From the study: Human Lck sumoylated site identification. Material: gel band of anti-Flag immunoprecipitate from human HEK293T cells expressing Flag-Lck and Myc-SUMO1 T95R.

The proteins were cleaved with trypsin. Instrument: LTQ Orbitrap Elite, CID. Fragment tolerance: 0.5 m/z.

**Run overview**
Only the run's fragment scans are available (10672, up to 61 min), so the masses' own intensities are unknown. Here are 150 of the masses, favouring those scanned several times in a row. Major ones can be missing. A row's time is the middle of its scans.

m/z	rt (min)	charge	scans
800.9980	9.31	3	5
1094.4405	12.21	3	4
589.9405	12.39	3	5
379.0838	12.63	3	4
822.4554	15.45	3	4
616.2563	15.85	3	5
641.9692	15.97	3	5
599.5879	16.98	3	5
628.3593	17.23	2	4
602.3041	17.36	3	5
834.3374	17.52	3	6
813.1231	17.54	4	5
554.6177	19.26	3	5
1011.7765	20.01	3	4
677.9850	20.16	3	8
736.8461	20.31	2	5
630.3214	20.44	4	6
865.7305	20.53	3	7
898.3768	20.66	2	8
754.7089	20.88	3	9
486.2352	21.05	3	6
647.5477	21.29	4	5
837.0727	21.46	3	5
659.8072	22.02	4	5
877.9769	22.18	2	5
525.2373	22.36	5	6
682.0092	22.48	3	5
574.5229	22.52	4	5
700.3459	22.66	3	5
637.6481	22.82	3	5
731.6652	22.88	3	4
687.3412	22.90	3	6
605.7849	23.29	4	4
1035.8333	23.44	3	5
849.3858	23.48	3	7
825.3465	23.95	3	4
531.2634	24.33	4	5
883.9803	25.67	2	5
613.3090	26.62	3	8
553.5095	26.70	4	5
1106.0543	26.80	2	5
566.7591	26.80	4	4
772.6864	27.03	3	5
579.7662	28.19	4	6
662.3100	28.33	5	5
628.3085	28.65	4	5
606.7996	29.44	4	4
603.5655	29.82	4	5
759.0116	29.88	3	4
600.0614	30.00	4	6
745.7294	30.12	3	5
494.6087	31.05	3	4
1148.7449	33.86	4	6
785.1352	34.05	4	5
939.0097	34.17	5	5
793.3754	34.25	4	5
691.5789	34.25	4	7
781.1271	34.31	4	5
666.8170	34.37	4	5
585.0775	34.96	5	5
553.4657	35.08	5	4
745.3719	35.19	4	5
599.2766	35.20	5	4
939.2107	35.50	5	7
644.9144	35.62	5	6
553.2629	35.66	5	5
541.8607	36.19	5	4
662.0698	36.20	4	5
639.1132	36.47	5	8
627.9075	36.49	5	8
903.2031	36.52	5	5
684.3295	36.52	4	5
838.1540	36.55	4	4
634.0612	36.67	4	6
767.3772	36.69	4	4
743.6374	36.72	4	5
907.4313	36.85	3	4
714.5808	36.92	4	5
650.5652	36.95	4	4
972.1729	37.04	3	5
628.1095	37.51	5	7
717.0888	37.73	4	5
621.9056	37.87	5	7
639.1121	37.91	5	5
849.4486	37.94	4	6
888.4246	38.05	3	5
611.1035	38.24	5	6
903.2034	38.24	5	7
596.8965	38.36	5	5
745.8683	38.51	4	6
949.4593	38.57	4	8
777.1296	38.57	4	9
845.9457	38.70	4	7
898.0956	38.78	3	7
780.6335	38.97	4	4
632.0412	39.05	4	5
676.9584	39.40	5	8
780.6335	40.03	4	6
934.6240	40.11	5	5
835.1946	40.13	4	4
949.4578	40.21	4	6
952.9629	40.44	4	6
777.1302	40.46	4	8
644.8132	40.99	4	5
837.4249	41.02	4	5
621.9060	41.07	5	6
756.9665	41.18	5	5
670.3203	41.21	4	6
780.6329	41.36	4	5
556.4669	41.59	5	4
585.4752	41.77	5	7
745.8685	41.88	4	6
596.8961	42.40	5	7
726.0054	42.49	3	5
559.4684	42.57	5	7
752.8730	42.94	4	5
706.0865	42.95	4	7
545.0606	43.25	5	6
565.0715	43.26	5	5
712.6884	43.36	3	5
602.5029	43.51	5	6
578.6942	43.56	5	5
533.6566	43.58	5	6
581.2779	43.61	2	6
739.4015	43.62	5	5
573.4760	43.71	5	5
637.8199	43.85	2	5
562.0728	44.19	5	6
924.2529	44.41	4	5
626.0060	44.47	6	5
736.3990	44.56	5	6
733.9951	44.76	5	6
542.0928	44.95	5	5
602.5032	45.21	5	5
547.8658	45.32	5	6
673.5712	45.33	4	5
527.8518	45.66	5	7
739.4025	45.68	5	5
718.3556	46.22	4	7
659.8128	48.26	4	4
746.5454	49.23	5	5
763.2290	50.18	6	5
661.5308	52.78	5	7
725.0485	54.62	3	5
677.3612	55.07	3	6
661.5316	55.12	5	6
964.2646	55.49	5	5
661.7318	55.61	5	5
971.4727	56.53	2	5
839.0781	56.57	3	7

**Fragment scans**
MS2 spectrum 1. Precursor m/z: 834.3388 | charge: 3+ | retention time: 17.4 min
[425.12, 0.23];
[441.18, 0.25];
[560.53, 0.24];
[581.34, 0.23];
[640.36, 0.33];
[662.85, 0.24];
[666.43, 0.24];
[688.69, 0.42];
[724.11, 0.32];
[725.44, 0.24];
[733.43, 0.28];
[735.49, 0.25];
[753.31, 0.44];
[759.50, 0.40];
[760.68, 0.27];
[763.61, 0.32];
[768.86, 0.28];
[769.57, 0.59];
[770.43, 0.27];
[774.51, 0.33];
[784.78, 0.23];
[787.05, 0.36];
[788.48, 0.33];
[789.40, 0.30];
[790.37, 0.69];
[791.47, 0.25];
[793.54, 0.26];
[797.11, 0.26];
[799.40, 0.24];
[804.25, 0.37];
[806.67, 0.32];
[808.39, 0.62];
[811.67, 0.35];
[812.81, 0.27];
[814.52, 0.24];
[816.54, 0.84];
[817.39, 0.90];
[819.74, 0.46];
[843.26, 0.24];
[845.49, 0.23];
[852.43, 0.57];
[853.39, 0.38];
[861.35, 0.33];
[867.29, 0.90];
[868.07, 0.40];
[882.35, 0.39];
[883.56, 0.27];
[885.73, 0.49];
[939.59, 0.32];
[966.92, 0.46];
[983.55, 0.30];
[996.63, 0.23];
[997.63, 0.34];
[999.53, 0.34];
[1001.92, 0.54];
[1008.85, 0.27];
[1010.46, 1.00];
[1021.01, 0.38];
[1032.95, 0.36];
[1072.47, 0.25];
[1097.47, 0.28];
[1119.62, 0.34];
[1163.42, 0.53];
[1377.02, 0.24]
Assignment: TEGDEEAEEEQEENLEASGDYK 90%
Protein: X-ray repair cross-complementing protein 6 (XRCC6, P12956)
Fragment annotation:
- 425.12: y3
- 640.36: y6
- 688.69: b12(2+)
- 753.31: b13(2+)
- 769.57: y7
- 770.43: y7 M+1
- 843.26: b8-H2O
- 861.35: b8
- 867.29: b15(2+)
- 882.35: y8
- 885.73: y15(2+)
- 966.92: b17(2+)
- 996.63: y9
- 1010.46: b18(2+)

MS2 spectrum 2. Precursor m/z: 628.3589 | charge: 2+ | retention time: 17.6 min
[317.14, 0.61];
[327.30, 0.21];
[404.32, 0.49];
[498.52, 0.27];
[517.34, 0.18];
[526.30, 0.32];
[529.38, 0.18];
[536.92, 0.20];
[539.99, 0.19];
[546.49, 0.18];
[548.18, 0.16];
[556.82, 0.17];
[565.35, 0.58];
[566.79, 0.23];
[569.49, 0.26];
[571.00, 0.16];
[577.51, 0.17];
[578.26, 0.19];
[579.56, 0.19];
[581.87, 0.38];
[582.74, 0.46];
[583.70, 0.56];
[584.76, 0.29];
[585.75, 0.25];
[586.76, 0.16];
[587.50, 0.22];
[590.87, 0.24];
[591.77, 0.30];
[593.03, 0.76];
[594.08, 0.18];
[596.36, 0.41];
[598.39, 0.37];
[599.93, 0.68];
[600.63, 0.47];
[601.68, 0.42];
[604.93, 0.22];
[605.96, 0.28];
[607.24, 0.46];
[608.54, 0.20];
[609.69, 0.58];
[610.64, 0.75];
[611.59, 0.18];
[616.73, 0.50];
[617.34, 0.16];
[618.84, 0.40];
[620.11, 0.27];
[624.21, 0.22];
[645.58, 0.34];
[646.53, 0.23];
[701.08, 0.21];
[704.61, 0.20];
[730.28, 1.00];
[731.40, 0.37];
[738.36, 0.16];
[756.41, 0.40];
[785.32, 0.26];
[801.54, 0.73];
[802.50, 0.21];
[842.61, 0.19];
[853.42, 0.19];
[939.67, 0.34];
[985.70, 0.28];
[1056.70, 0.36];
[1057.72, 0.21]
Assignment: AQAALAVNISAAR 99%
Protein: T-complex protein 1 subunit zeta (CCT6A, P40227)
Fragment annotation:
- 317.14: y3
- 404.32: y4
- 517.34: y5
- 526.30: b6
- 593.03: y12(2+)
- 730.28: y7
- 731.40: y7 M+1
- 801.54: y8
- 802.50: y8 M+1
- 939.67: b10
- 985.70: y10
- 1056.70: y11
- 1057.72: y11 M+1

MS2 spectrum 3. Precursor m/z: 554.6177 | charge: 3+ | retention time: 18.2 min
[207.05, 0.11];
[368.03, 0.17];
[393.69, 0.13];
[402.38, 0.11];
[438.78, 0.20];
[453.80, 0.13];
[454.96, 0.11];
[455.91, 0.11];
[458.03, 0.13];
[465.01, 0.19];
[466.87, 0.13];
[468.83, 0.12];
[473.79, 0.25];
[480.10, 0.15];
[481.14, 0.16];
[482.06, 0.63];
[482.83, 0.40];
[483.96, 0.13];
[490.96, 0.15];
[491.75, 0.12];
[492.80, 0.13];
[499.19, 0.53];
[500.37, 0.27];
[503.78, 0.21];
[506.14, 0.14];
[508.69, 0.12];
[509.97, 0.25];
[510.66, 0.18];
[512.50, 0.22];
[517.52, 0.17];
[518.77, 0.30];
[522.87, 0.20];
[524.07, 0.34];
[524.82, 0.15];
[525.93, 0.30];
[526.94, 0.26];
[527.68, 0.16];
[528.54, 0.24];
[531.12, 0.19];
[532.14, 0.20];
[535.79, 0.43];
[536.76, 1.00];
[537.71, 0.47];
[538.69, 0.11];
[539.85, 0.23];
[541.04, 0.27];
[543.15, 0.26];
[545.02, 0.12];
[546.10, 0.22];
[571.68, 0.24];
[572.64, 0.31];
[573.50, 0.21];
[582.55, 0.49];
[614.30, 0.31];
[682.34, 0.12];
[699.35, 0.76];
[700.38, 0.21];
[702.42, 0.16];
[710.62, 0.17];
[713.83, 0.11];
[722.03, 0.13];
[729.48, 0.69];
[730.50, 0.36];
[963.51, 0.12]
Assignment: LKGEATVSFDDPPSAK 99%
Protein: RNA-binding protein FUS (FUS, P35637)
Fragment annotation:
- 393.69: b8(2+)
- 438.78: y8(2+)
- 482.06: y9(2+)
- 499.19: y5 or b5
- 582.55: y11(2+) or b11(2+)
- 614.30: y6
- 682.34: y13(2+) or b7-NH3
- 699.35: b7
- 700.38: b7 M+1
- 713.83: b14-H2O(2+)
- 729.48: y7
- 730.50: y7 M+1
- 963.51: y9

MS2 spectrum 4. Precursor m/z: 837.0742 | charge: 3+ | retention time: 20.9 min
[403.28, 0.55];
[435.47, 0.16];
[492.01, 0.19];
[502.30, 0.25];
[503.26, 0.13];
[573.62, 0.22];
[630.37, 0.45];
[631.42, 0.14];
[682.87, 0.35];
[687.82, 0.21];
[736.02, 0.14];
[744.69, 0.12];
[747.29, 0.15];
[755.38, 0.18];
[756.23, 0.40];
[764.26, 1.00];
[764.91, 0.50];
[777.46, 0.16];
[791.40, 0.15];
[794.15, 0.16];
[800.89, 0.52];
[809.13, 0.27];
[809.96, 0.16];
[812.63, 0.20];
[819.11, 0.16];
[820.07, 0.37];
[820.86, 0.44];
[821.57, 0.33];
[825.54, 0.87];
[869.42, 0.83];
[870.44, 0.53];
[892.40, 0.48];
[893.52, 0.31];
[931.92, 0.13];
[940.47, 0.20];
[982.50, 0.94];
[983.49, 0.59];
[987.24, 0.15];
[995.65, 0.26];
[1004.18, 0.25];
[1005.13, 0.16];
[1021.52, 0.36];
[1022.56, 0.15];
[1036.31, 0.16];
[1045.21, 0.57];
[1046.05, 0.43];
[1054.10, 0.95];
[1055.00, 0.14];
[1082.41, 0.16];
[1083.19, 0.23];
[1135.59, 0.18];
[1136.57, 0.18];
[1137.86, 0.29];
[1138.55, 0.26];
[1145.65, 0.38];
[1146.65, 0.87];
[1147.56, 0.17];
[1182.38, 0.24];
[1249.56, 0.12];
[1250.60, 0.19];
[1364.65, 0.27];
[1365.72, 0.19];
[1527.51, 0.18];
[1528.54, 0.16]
Assignment: TSRPENAIIYNN(deam)NEDFQVGQAK 45%; or TSRPENAIIYN(deam)NNEDFQVGQAK 30%; or TSRPENAIIYNNN(deam)EDFQVGQAK 25%
Protein: Transketolase (TKT, P29401)
Fragment annotation, assuming the first:
- 403.28: y4
- 435.47: b8(2+)
- 492.01: b9(2+)
- 502.30: y5
- 573.62: b10(2+)
- 630.37: y6
- 631.42: y6 M+1
- 682.87: y12(2+)
- 687.82: b12(2+)
- 736.02: b13-H2O(2+)
- 755.38: y13-H2O(2+)
- 756.23: b7
- 764.26: y13(2+)
- 777.46: y7
- 820.86: y14(2+)
- 869.42: b8
- 870.44: b8 M+1
- 892.40: y8
- 893.52: y8 M+1
- 940.47: b16(2+)
- 982.50: b9
- 983.49: b9 M+1
- 995.65: b17-H2O(2+)
- 1021.52: y9
- 1022.56: y9 M+1
- 1045.21: b18-H2O(2+)
- 1054.10: b18(2+)
- 1082.41: b19(2+)
- 1083.19: y19(2+)
- 1135.59: y10
- 1145.65: b10
- 1146.65: b20(2+)
- 1182.38: b21(2+)
- 1250.60: y11
- 1364.65: y12
- 1365.72: y12 M+1

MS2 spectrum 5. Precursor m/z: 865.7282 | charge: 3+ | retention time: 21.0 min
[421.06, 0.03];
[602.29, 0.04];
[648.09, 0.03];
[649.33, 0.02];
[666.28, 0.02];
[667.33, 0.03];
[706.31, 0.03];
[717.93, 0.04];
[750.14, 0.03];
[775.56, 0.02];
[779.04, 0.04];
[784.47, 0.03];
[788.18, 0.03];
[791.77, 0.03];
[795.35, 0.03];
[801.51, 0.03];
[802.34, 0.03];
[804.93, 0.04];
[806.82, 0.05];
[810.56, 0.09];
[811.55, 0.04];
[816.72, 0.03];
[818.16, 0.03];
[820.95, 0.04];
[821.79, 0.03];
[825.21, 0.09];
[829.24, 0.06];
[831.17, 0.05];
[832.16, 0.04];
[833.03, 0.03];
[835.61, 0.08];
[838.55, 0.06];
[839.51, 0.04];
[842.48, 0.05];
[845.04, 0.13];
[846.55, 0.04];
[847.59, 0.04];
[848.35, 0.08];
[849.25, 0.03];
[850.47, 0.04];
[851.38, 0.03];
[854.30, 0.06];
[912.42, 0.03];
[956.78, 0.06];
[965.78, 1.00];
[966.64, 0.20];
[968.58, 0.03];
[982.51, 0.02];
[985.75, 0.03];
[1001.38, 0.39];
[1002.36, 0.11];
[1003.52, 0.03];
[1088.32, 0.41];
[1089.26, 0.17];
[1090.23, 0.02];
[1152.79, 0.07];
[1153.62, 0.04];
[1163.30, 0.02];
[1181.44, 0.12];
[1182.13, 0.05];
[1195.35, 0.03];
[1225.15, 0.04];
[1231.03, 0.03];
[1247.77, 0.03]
Assignment: M(ox)SGEC(pam)APNVSVSVSTSHTTISGGGSR 40%; or something unlisted 60%
Protein: Keratin, type II cytoskeletal 1 (KRT1, P04264) (or a close relative), a common contaminant, if the peptide is right
Fragment annotation:
- 421.06: b4
- 666.28: b6
- 810.56: y17(2+)
- 835.61: y9
- 965.78: y20(2+)
- 1001.38: y21(2+)
- 1088.32: y22(2+)
- 1152.79: y23(2+)
- 1181.44: y24(2+)

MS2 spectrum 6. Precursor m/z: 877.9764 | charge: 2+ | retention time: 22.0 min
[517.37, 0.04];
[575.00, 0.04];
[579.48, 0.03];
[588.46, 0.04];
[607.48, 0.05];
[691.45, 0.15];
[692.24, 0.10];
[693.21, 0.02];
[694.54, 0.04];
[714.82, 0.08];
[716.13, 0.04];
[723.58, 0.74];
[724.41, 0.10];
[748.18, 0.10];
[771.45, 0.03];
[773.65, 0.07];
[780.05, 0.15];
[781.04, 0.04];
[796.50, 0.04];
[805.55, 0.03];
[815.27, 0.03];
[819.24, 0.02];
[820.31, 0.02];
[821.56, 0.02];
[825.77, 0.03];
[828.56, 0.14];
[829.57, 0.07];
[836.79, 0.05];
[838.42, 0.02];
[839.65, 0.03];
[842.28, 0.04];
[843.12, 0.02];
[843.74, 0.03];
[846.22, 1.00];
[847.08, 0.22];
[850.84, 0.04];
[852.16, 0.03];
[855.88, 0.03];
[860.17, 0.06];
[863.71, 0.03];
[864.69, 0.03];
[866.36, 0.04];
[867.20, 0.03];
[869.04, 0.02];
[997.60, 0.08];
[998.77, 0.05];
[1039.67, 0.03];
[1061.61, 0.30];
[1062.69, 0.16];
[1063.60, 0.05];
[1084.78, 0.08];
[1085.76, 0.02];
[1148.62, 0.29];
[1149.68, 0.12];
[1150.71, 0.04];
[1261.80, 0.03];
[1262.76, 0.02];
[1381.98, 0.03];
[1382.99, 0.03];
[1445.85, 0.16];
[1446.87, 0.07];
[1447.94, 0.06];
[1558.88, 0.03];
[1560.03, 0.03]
Assignment: VPLPSLSPTM(ox)QAGTIAR 99%
Protein: Dihydrolipoyllysine-residue acetyltransferase component of pyruvate dehydrogenase complex, mitochondrial (DLAT, P10515)
Fragment annotation:
- 517.37: y5
- 575.00: y11(2+)
- 579.48: a6
- 588.46: y6
- 607.48: b6
- 694.54: b7
- 723.58: y14(2+)
- 773.65: b8-H2O
- 780.05: y15(2+)
- 828.56: y16(2+)
- 869.04: parent-H2O(2+)
- 1039.67: b10
- 1061.61: y10
- 1062.69: y10 M+1
- 1148.62: y11
- 1261.80: y12
- 1262.76: y12 M+1
- 1445.85: y14
- 1446.87: y14 M+1
- 1558.88: y15
- 1560.03: y15 M+1

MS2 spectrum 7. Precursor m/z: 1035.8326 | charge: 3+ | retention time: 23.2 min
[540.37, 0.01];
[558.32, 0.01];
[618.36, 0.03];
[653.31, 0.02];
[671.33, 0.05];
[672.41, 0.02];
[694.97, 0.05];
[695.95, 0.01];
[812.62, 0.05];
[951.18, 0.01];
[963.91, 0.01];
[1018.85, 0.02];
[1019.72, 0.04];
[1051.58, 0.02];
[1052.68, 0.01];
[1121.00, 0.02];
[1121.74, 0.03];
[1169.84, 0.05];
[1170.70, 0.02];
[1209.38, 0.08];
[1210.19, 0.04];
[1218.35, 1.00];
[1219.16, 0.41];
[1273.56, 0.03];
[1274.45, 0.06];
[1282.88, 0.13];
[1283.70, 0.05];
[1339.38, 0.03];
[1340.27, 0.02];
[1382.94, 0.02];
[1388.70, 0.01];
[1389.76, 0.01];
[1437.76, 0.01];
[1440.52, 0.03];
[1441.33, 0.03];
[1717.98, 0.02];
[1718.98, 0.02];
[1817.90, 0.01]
Assignment: LLDSLEPPGEPGPSTNIPENDTVDGREEK 90%
Protein: Protein TFG (TFG, Q92734)
Fragment annotation:
- 618.36: y5
- 671.33: b6
- 672.41: b6 M+1
- 694.97: y12(2+)
- 812.62: y23(3+)
- 1051.58: b10
- 1052.68: b10 M+1
- 1169.84: y22(2+)
- 1209.38: y23-H2O(2+)
- 1218.35: y23(2+)
- 1282.88: y24(2+)
- 1339.38: y25(2+)
- 1388.70: y12
- 1440.52: y27(2+)
- 1717.98: b17
- 1718.98: b17 M+1

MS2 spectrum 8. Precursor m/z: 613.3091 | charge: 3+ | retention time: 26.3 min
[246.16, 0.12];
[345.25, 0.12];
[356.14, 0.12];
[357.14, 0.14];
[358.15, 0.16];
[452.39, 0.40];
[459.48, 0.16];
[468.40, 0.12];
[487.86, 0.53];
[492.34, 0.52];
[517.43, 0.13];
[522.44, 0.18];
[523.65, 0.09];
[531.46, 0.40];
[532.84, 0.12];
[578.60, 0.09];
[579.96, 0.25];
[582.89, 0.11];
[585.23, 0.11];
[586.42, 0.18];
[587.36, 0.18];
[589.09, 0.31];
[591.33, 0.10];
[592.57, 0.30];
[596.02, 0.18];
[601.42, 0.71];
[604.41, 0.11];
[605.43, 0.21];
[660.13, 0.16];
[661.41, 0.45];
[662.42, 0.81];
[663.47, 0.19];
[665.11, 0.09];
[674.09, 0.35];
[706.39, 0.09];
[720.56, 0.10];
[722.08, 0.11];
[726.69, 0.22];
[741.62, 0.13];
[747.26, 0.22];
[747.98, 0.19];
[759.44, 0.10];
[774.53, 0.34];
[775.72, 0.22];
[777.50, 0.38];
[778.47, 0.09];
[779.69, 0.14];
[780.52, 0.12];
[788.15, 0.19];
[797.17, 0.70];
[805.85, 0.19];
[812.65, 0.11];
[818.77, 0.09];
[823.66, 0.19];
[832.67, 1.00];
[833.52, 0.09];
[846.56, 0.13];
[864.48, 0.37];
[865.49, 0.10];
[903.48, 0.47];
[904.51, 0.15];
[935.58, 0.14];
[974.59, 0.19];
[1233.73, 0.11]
Assignment: RFDEILEASDGIM(ox)VAR 99%
Protein: Pyruvate kinase PKM (PKM, P14618)
Fragment annotation:
- 246.16: y2
- 345.25: y3
- 452.39: b7(2+)
- 459.48: y9-H2O(2+)
- 468.40: y9(2+)
- 487.86: b8(2+)
- 492.34: y4
- 522.44: b9-H2O(2+)
- 531.46: b9(2+)
- 532.84: y10(2+)
- 579.96: b10-H2O(2+)
- 589.09: b10(2+)
- 605.43: y5
- 661.41: b5
- 662.42: y6
- 663.47: y6 M+1
- 665.11: b12-H2O(2+)
- 674.09: b12(2+)
- 774.53: b6
- 777.50: y7
- 778.47: y7 M+1
- 788.15: b14-H2O(2+)
- 797.17: b14(2+)
- 823.66: b15-H2O(2+)
- 832.67: b15(2+)
- 864.48: y8
- 865.49: y8 M+1
- 903.48: b7
- 904.51: b7 M+1
- 935.58: y9
- 974.59: b8
- 1233.73: b11

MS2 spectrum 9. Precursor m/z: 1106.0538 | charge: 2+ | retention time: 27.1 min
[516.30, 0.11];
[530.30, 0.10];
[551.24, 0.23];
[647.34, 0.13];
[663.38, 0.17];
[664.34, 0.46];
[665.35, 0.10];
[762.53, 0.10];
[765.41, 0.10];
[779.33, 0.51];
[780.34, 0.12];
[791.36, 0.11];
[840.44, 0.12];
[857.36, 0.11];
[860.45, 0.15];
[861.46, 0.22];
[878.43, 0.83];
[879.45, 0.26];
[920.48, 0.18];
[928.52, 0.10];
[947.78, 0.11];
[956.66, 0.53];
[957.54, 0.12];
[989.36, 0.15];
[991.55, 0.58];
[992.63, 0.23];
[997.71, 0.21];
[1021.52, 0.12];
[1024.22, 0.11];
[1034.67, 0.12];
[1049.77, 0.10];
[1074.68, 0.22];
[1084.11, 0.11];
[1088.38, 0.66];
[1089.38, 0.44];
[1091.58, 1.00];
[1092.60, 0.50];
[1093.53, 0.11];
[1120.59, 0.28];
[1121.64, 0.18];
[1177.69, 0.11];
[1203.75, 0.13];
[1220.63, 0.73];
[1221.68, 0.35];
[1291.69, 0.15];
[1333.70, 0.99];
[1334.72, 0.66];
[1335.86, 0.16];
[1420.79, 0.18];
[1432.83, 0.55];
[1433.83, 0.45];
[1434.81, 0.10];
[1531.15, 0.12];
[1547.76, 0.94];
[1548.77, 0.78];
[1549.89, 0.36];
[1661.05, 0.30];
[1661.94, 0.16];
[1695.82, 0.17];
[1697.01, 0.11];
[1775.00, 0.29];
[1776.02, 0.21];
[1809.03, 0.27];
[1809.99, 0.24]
Assignment: LGEHNIDVLEGNEQFINAAK 99%
Protein: Trypsin (P00761, Sus scrofa), a common contaminant
Fragment annotation:
- 516.30: y5
- 551.24: b5
- 647.34: b6-NH3
- 663.38: y6
- 664.34: b6
- 665.35: b6 M+1
- 779.33: b7
- 780.34: b7 M+1
- 791.36: y7
- 860.45: b8-H2O
- 861.46: b8-NH3
- 878.43: b8
- 879.45: b8 M+1
- 920.48: y8
- 956.66: y17(2+)
- 991.55: b9
- 992.63: b9 M+1
- 997.71: b18(2+)
- 1034.67: y9
- 1049.77: y19(2+)
- 1091.58: y10
- 1092.60: y10 M+1
- 1120.59: b10
- 1121.64: b10 M+1
- 1177.69: b11
- 1220.63: y11
- 1221.68: y11 M+1
- 1291.69: b12
- 1333.70: y12
- 1334.72: y12 M+1
- 1420.79: b13
- 1432.83: y13
- 1433.83: y13 M+1
- 1547.76: y14
- 1695.82: b15
- 1697.01: b15 M+1
- 1775.00: y16
- 1776.02: y16 M+1
- 1809.03: b16
- 1809.99: b16 M+1

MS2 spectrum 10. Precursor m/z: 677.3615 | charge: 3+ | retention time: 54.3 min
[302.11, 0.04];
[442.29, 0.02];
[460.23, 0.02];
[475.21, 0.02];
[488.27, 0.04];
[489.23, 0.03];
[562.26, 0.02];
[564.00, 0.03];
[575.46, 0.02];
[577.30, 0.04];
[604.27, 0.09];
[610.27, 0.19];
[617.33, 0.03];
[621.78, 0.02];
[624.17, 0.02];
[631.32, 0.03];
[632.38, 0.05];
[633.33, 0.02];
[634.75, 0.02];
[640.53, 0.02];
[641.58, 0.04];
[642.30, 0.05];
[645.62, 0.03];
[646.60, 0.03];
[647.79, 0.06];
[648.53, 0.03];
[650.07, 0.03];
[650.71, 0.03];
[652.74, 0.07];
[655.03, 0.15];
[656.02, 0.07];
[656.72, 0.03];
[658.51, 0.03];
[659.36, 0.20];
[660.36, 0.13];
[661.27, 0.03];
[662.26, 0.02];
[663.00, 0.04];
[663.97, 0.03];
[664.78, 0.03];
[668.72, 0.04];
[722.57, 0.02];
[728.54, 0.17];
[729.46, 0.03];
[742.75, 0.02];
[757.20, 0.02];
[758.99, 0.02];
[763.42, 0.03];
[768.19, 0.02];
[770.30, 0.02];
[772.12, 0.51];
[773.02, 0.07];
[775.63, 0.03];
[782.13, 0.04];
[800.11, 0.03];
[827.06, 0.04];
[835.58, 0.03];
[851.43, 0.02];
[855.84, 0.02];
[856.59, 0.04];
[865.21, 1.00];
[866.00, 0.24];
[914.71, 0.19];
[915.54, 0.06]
Assignment: SDVWSFGILLTEIVTHGR 90%
Protein: Tyrosine-protein kinase Lck (LCK, P06239)
Fragment annotation:
- 302.11: b3
- 488.27: b4
- 604.27: y16-H2O(3+)
- 610.27: b11(2+) or y16(3+)
- 655.03: y12(2+)
- 728.54: y13(2+)
- 772.12: y14(2+)
- 865.21: y15(2+)
- 914.71: y16(2+)

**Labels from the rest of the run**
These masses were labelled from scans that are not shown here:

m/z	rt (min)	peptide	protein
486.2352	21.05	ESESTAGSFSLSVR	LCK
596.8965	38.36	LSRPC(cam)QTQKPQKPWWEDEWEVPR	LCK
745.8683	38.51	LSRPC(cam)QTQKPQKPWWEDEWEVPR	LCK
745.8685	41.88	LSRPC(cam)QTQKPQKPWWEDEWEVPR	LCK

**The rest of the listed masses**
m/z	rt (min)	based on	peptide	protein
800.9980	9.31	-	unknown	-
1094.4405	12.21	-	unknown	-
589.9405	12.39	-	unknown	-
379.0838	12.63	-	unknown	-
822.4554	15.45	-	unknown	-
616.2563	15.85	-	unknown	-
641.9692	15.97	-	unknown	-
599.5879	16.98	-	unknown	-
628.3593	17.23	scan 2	AQAALAVNISAAR	CCT6A
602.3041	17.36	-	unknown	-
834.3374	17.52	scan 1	TEGDEEAEEEQEENLEASGDYK	XRCC6
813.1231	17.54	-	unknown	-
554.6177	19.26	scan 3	LKGEATVSFDDPPSAK	FUS
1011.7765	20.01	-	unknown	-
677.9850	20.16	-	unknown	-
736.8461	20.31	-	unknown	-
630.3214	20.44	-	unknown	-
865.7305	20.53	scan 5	M(ox)SGEC(pam)APNVSVSVSTSHTTISGGGSR (only a guess)	KRT1 (or a close relative), a contaminant, if the peptide is right
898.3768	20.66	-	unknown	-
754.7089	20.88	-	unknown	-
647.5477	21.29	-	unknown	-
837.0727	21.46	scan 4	TSRPENAIIYNN(deam)NEDFQVGQAK (site uncertain)	TKT
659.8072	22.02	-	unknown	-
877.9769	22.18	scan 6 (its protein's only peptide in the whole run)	VPLPSLSPTM(ox)QAGTIAR	DLAT (rests on one peptide)
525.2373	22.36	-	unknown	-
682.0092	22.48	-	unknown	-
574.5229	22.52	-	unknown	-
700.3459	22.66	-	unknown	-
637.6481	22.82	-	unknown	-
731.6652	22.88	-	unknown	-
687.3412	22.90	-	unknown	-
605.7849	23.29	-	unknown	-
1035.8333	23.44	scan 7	LLDSLEPPGEPGPSTNIPENDTVDGREEK	TFG
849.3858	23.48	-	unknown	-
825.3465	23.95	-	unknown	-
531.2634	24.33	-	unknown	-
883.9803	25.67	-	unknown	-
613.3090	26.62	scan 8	RFDEILEASDGIM(ox)VAR	PKM
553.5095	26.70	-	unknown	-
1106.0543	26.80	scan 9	LGEHNIDVLEGNEQFINAAK	Trypsin (P00761) of Sus scrofa, a contaminant
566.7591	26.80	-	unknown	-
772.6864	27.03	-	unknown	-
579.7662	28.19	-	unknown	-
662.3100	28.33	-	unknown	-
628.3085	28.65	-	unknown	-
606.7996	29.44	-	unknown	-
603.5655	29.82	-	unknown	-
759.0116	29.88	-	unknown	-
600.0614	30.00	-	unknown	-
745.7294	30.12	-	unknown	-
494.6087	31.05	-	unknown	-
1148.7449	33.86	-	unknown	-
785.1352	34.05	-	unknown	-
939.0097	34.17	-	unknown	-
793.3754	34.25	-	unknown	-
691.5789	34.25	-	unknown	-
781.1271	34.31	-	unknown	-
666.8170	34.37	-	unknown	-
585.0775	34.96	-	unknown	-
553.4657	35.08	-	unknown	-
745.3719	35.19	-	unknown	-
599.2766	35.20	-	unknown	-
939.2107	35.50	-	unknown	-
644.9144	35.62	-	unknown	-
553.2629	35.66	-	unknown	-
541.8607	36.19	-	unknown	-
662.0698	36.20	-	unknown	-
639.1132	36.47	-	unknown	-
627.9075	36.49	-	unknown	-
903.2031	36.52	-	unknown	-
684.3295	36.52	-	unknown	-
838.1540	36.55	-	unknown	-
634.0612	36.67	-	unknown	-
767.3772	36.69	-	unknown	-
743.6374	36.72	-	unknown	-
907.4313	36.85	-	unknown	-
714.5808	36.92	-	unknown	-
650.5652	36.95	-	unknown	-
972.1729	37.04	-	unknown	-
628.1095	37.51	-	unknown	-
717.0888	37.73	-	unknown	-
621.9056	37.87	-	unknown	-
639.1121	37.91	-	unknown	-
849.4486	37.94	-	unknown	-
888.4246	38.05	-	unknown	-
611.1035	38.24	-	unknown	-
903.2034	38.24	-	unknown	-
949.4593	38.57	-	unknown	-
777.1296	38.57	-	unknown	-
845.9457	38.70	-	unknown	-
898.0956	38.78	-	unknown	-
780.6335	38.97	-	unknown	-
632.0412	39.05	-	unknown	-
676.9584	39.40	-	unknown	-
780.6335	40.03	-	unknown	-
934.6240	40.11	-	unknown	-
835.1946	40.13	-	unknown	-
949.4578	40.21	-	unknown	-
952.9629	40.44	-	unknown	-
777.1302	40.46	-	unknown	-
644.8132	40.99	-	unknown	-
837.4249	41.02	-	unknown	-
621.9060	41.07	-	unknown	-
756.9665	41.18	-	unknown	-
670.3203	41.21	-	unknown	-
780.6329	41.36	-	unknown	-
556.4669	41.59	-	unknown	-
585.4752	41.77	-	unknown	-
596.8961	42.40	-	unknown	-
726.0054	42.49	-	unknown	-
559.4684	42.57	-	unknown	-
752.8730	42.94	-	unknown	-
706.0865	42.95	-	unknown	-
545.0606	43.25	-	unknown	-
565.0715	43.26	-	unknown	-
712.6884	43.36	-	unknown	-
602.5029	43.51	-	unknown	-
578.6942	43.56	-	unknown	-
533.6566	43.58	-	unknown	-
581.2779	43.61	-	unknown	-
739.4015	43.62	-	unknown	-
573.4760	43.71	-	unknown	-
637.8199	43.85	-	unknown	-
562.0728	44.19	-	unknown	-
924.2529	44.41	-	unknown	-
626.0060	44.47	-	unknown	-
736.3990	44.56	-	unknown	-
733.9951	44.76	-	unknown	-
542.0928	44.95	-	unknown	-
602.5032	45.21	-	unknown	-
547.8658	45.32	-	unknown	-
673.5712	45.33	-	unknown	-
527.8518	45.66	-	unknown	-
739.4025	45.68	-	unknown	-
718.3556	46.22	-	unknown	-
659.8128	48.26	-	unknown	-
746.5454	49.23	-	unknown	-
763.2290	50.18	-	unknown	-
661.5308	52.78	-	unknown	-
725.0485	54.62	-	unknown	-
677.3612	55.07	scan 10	SDVWSFGILLTEIVTHGR	LCK
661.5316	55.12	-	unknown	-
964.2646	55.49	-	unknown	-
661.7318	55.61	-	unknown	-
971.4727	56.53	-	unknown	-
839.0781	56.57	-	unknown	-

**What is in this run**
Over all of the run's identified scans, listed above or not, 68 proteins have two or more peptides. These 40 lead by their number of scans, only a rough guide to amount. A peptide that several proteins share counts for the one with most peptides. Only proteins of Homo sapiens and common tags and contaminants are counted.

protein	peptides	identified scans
Tyrosine-protein kinase Lck (LCK, P06239)	24	166
Keratin, type II cytoskeletal 1 (KRT1, P04264), a common contaminant	30	128
Keratin, type I cytoskeletal 9 (KRT9, P35527), a common contaminant	21	100
Trypsin (P00761, Sus scrofa), a common contaminant	10	80
Albumin (ALB, P02769, Bos taurus), a common contaminant	20	54
Pyruvate kinase PKM (PKM, P14618)	13	26
Keratin, type I cytoskeletal 10 (KRT10, P13645), a common contaminant	13	19
Keratin, type II cytoskeletal 2 epidermal (KRT2, P35908), a common contaminant	13	19
Heat shock 70 kDa protein 1A (HSPA1A, P0DMV8)	12	18
60 kDa heat shock protein, mitochondrial (HSPD1, P10809)	11	16
Heterogeneous nuclear ribonucleoprotein L (HNRNPL, P14866)	8	16
Tubulin alpha-1A chain (TUBA1A, Q71U36) (or a close relative)	8	13
Heat shock cognate 71 kDa protein (HSPA8, P11142)	7	13
X-ray repair cross-complementing protein 6 (XRCC6, P12956)	5	12
Transketolase (TKT, P29401)	5	10
Vimentin (VIM, P08670)	6	9
T-complex protein 1 subunit zeta (CCT6A, P40227)	5	9
Eukaryotic translation initiation factor 3 subunit L (EIF3L, Q9Y262)	5	9
RNA-binding protein FUS (FUS, P35637)	2	9
Poly(U)-binding-splicing factor PUF60 (PUF60, Q9UHX1)	6	8
Calreticulin (CALR, P27797)	4	8
Asparagine--tRNA ligase, cytoplasmic (NARS1, O43776)	7	7
Actin, cytoplasmic 2 (ACTG1, P63261) (or a close relative)	5	7
26S proteasome non-ATPase regulatory subunit 3 (PSMD3, O43242)	5	7
T-complex protein 1 subunit gamma (CCT3, P49368)	4	7
Heterogeneous nuclear ribonucleoprotein Q (SYNCRIP, O60506)	4	6
Insulin-like growth factor 2 mRNA-binding protein 1 (IGF2BP1, Q9NZI8)	4	6
Protein TFG (TFG, Q92734)	2	6
Electrogenic aspartate/glutamate antiporter SLC25A13, mitochondrial (SLC25A13, Q9UJS0)	5	5
T-complex protein 1 subunit theta (CCT8, P50990)	5	5
Serine--tRNA ligase, cytoplasmic (SARS1, P49591)	4	5
Heterogeneous nuclear ribonucleoprotein R (HNRNPR, O43390)	3	5
Annexin A6 (ANXA6, P08133)	3	5
Heterogeneous nuclear ribonucleoprotein M (HNRNPM, P52272)	2	5
Bifunctional purine biosynthesis protein ATIC (ATIC, P31939)	4	4
Dolichyl-diphosphooligosaccharide--protein glycosyltransferase subunit 1 (RPN1, P04843)	4	4
NEDD8-activating enzyme E1 regulatory subunit (NAE1, Q13564)	3	4
Heat shock protein HSP 90-beta (HSP90AB1, P08238)	3	4
Non-POU domain-containing octamer-binding protein (NONO, Q15233)	3	4
Tyrosine--tRNA ligase, cytoplasmic (YARS1, P54577)	3	4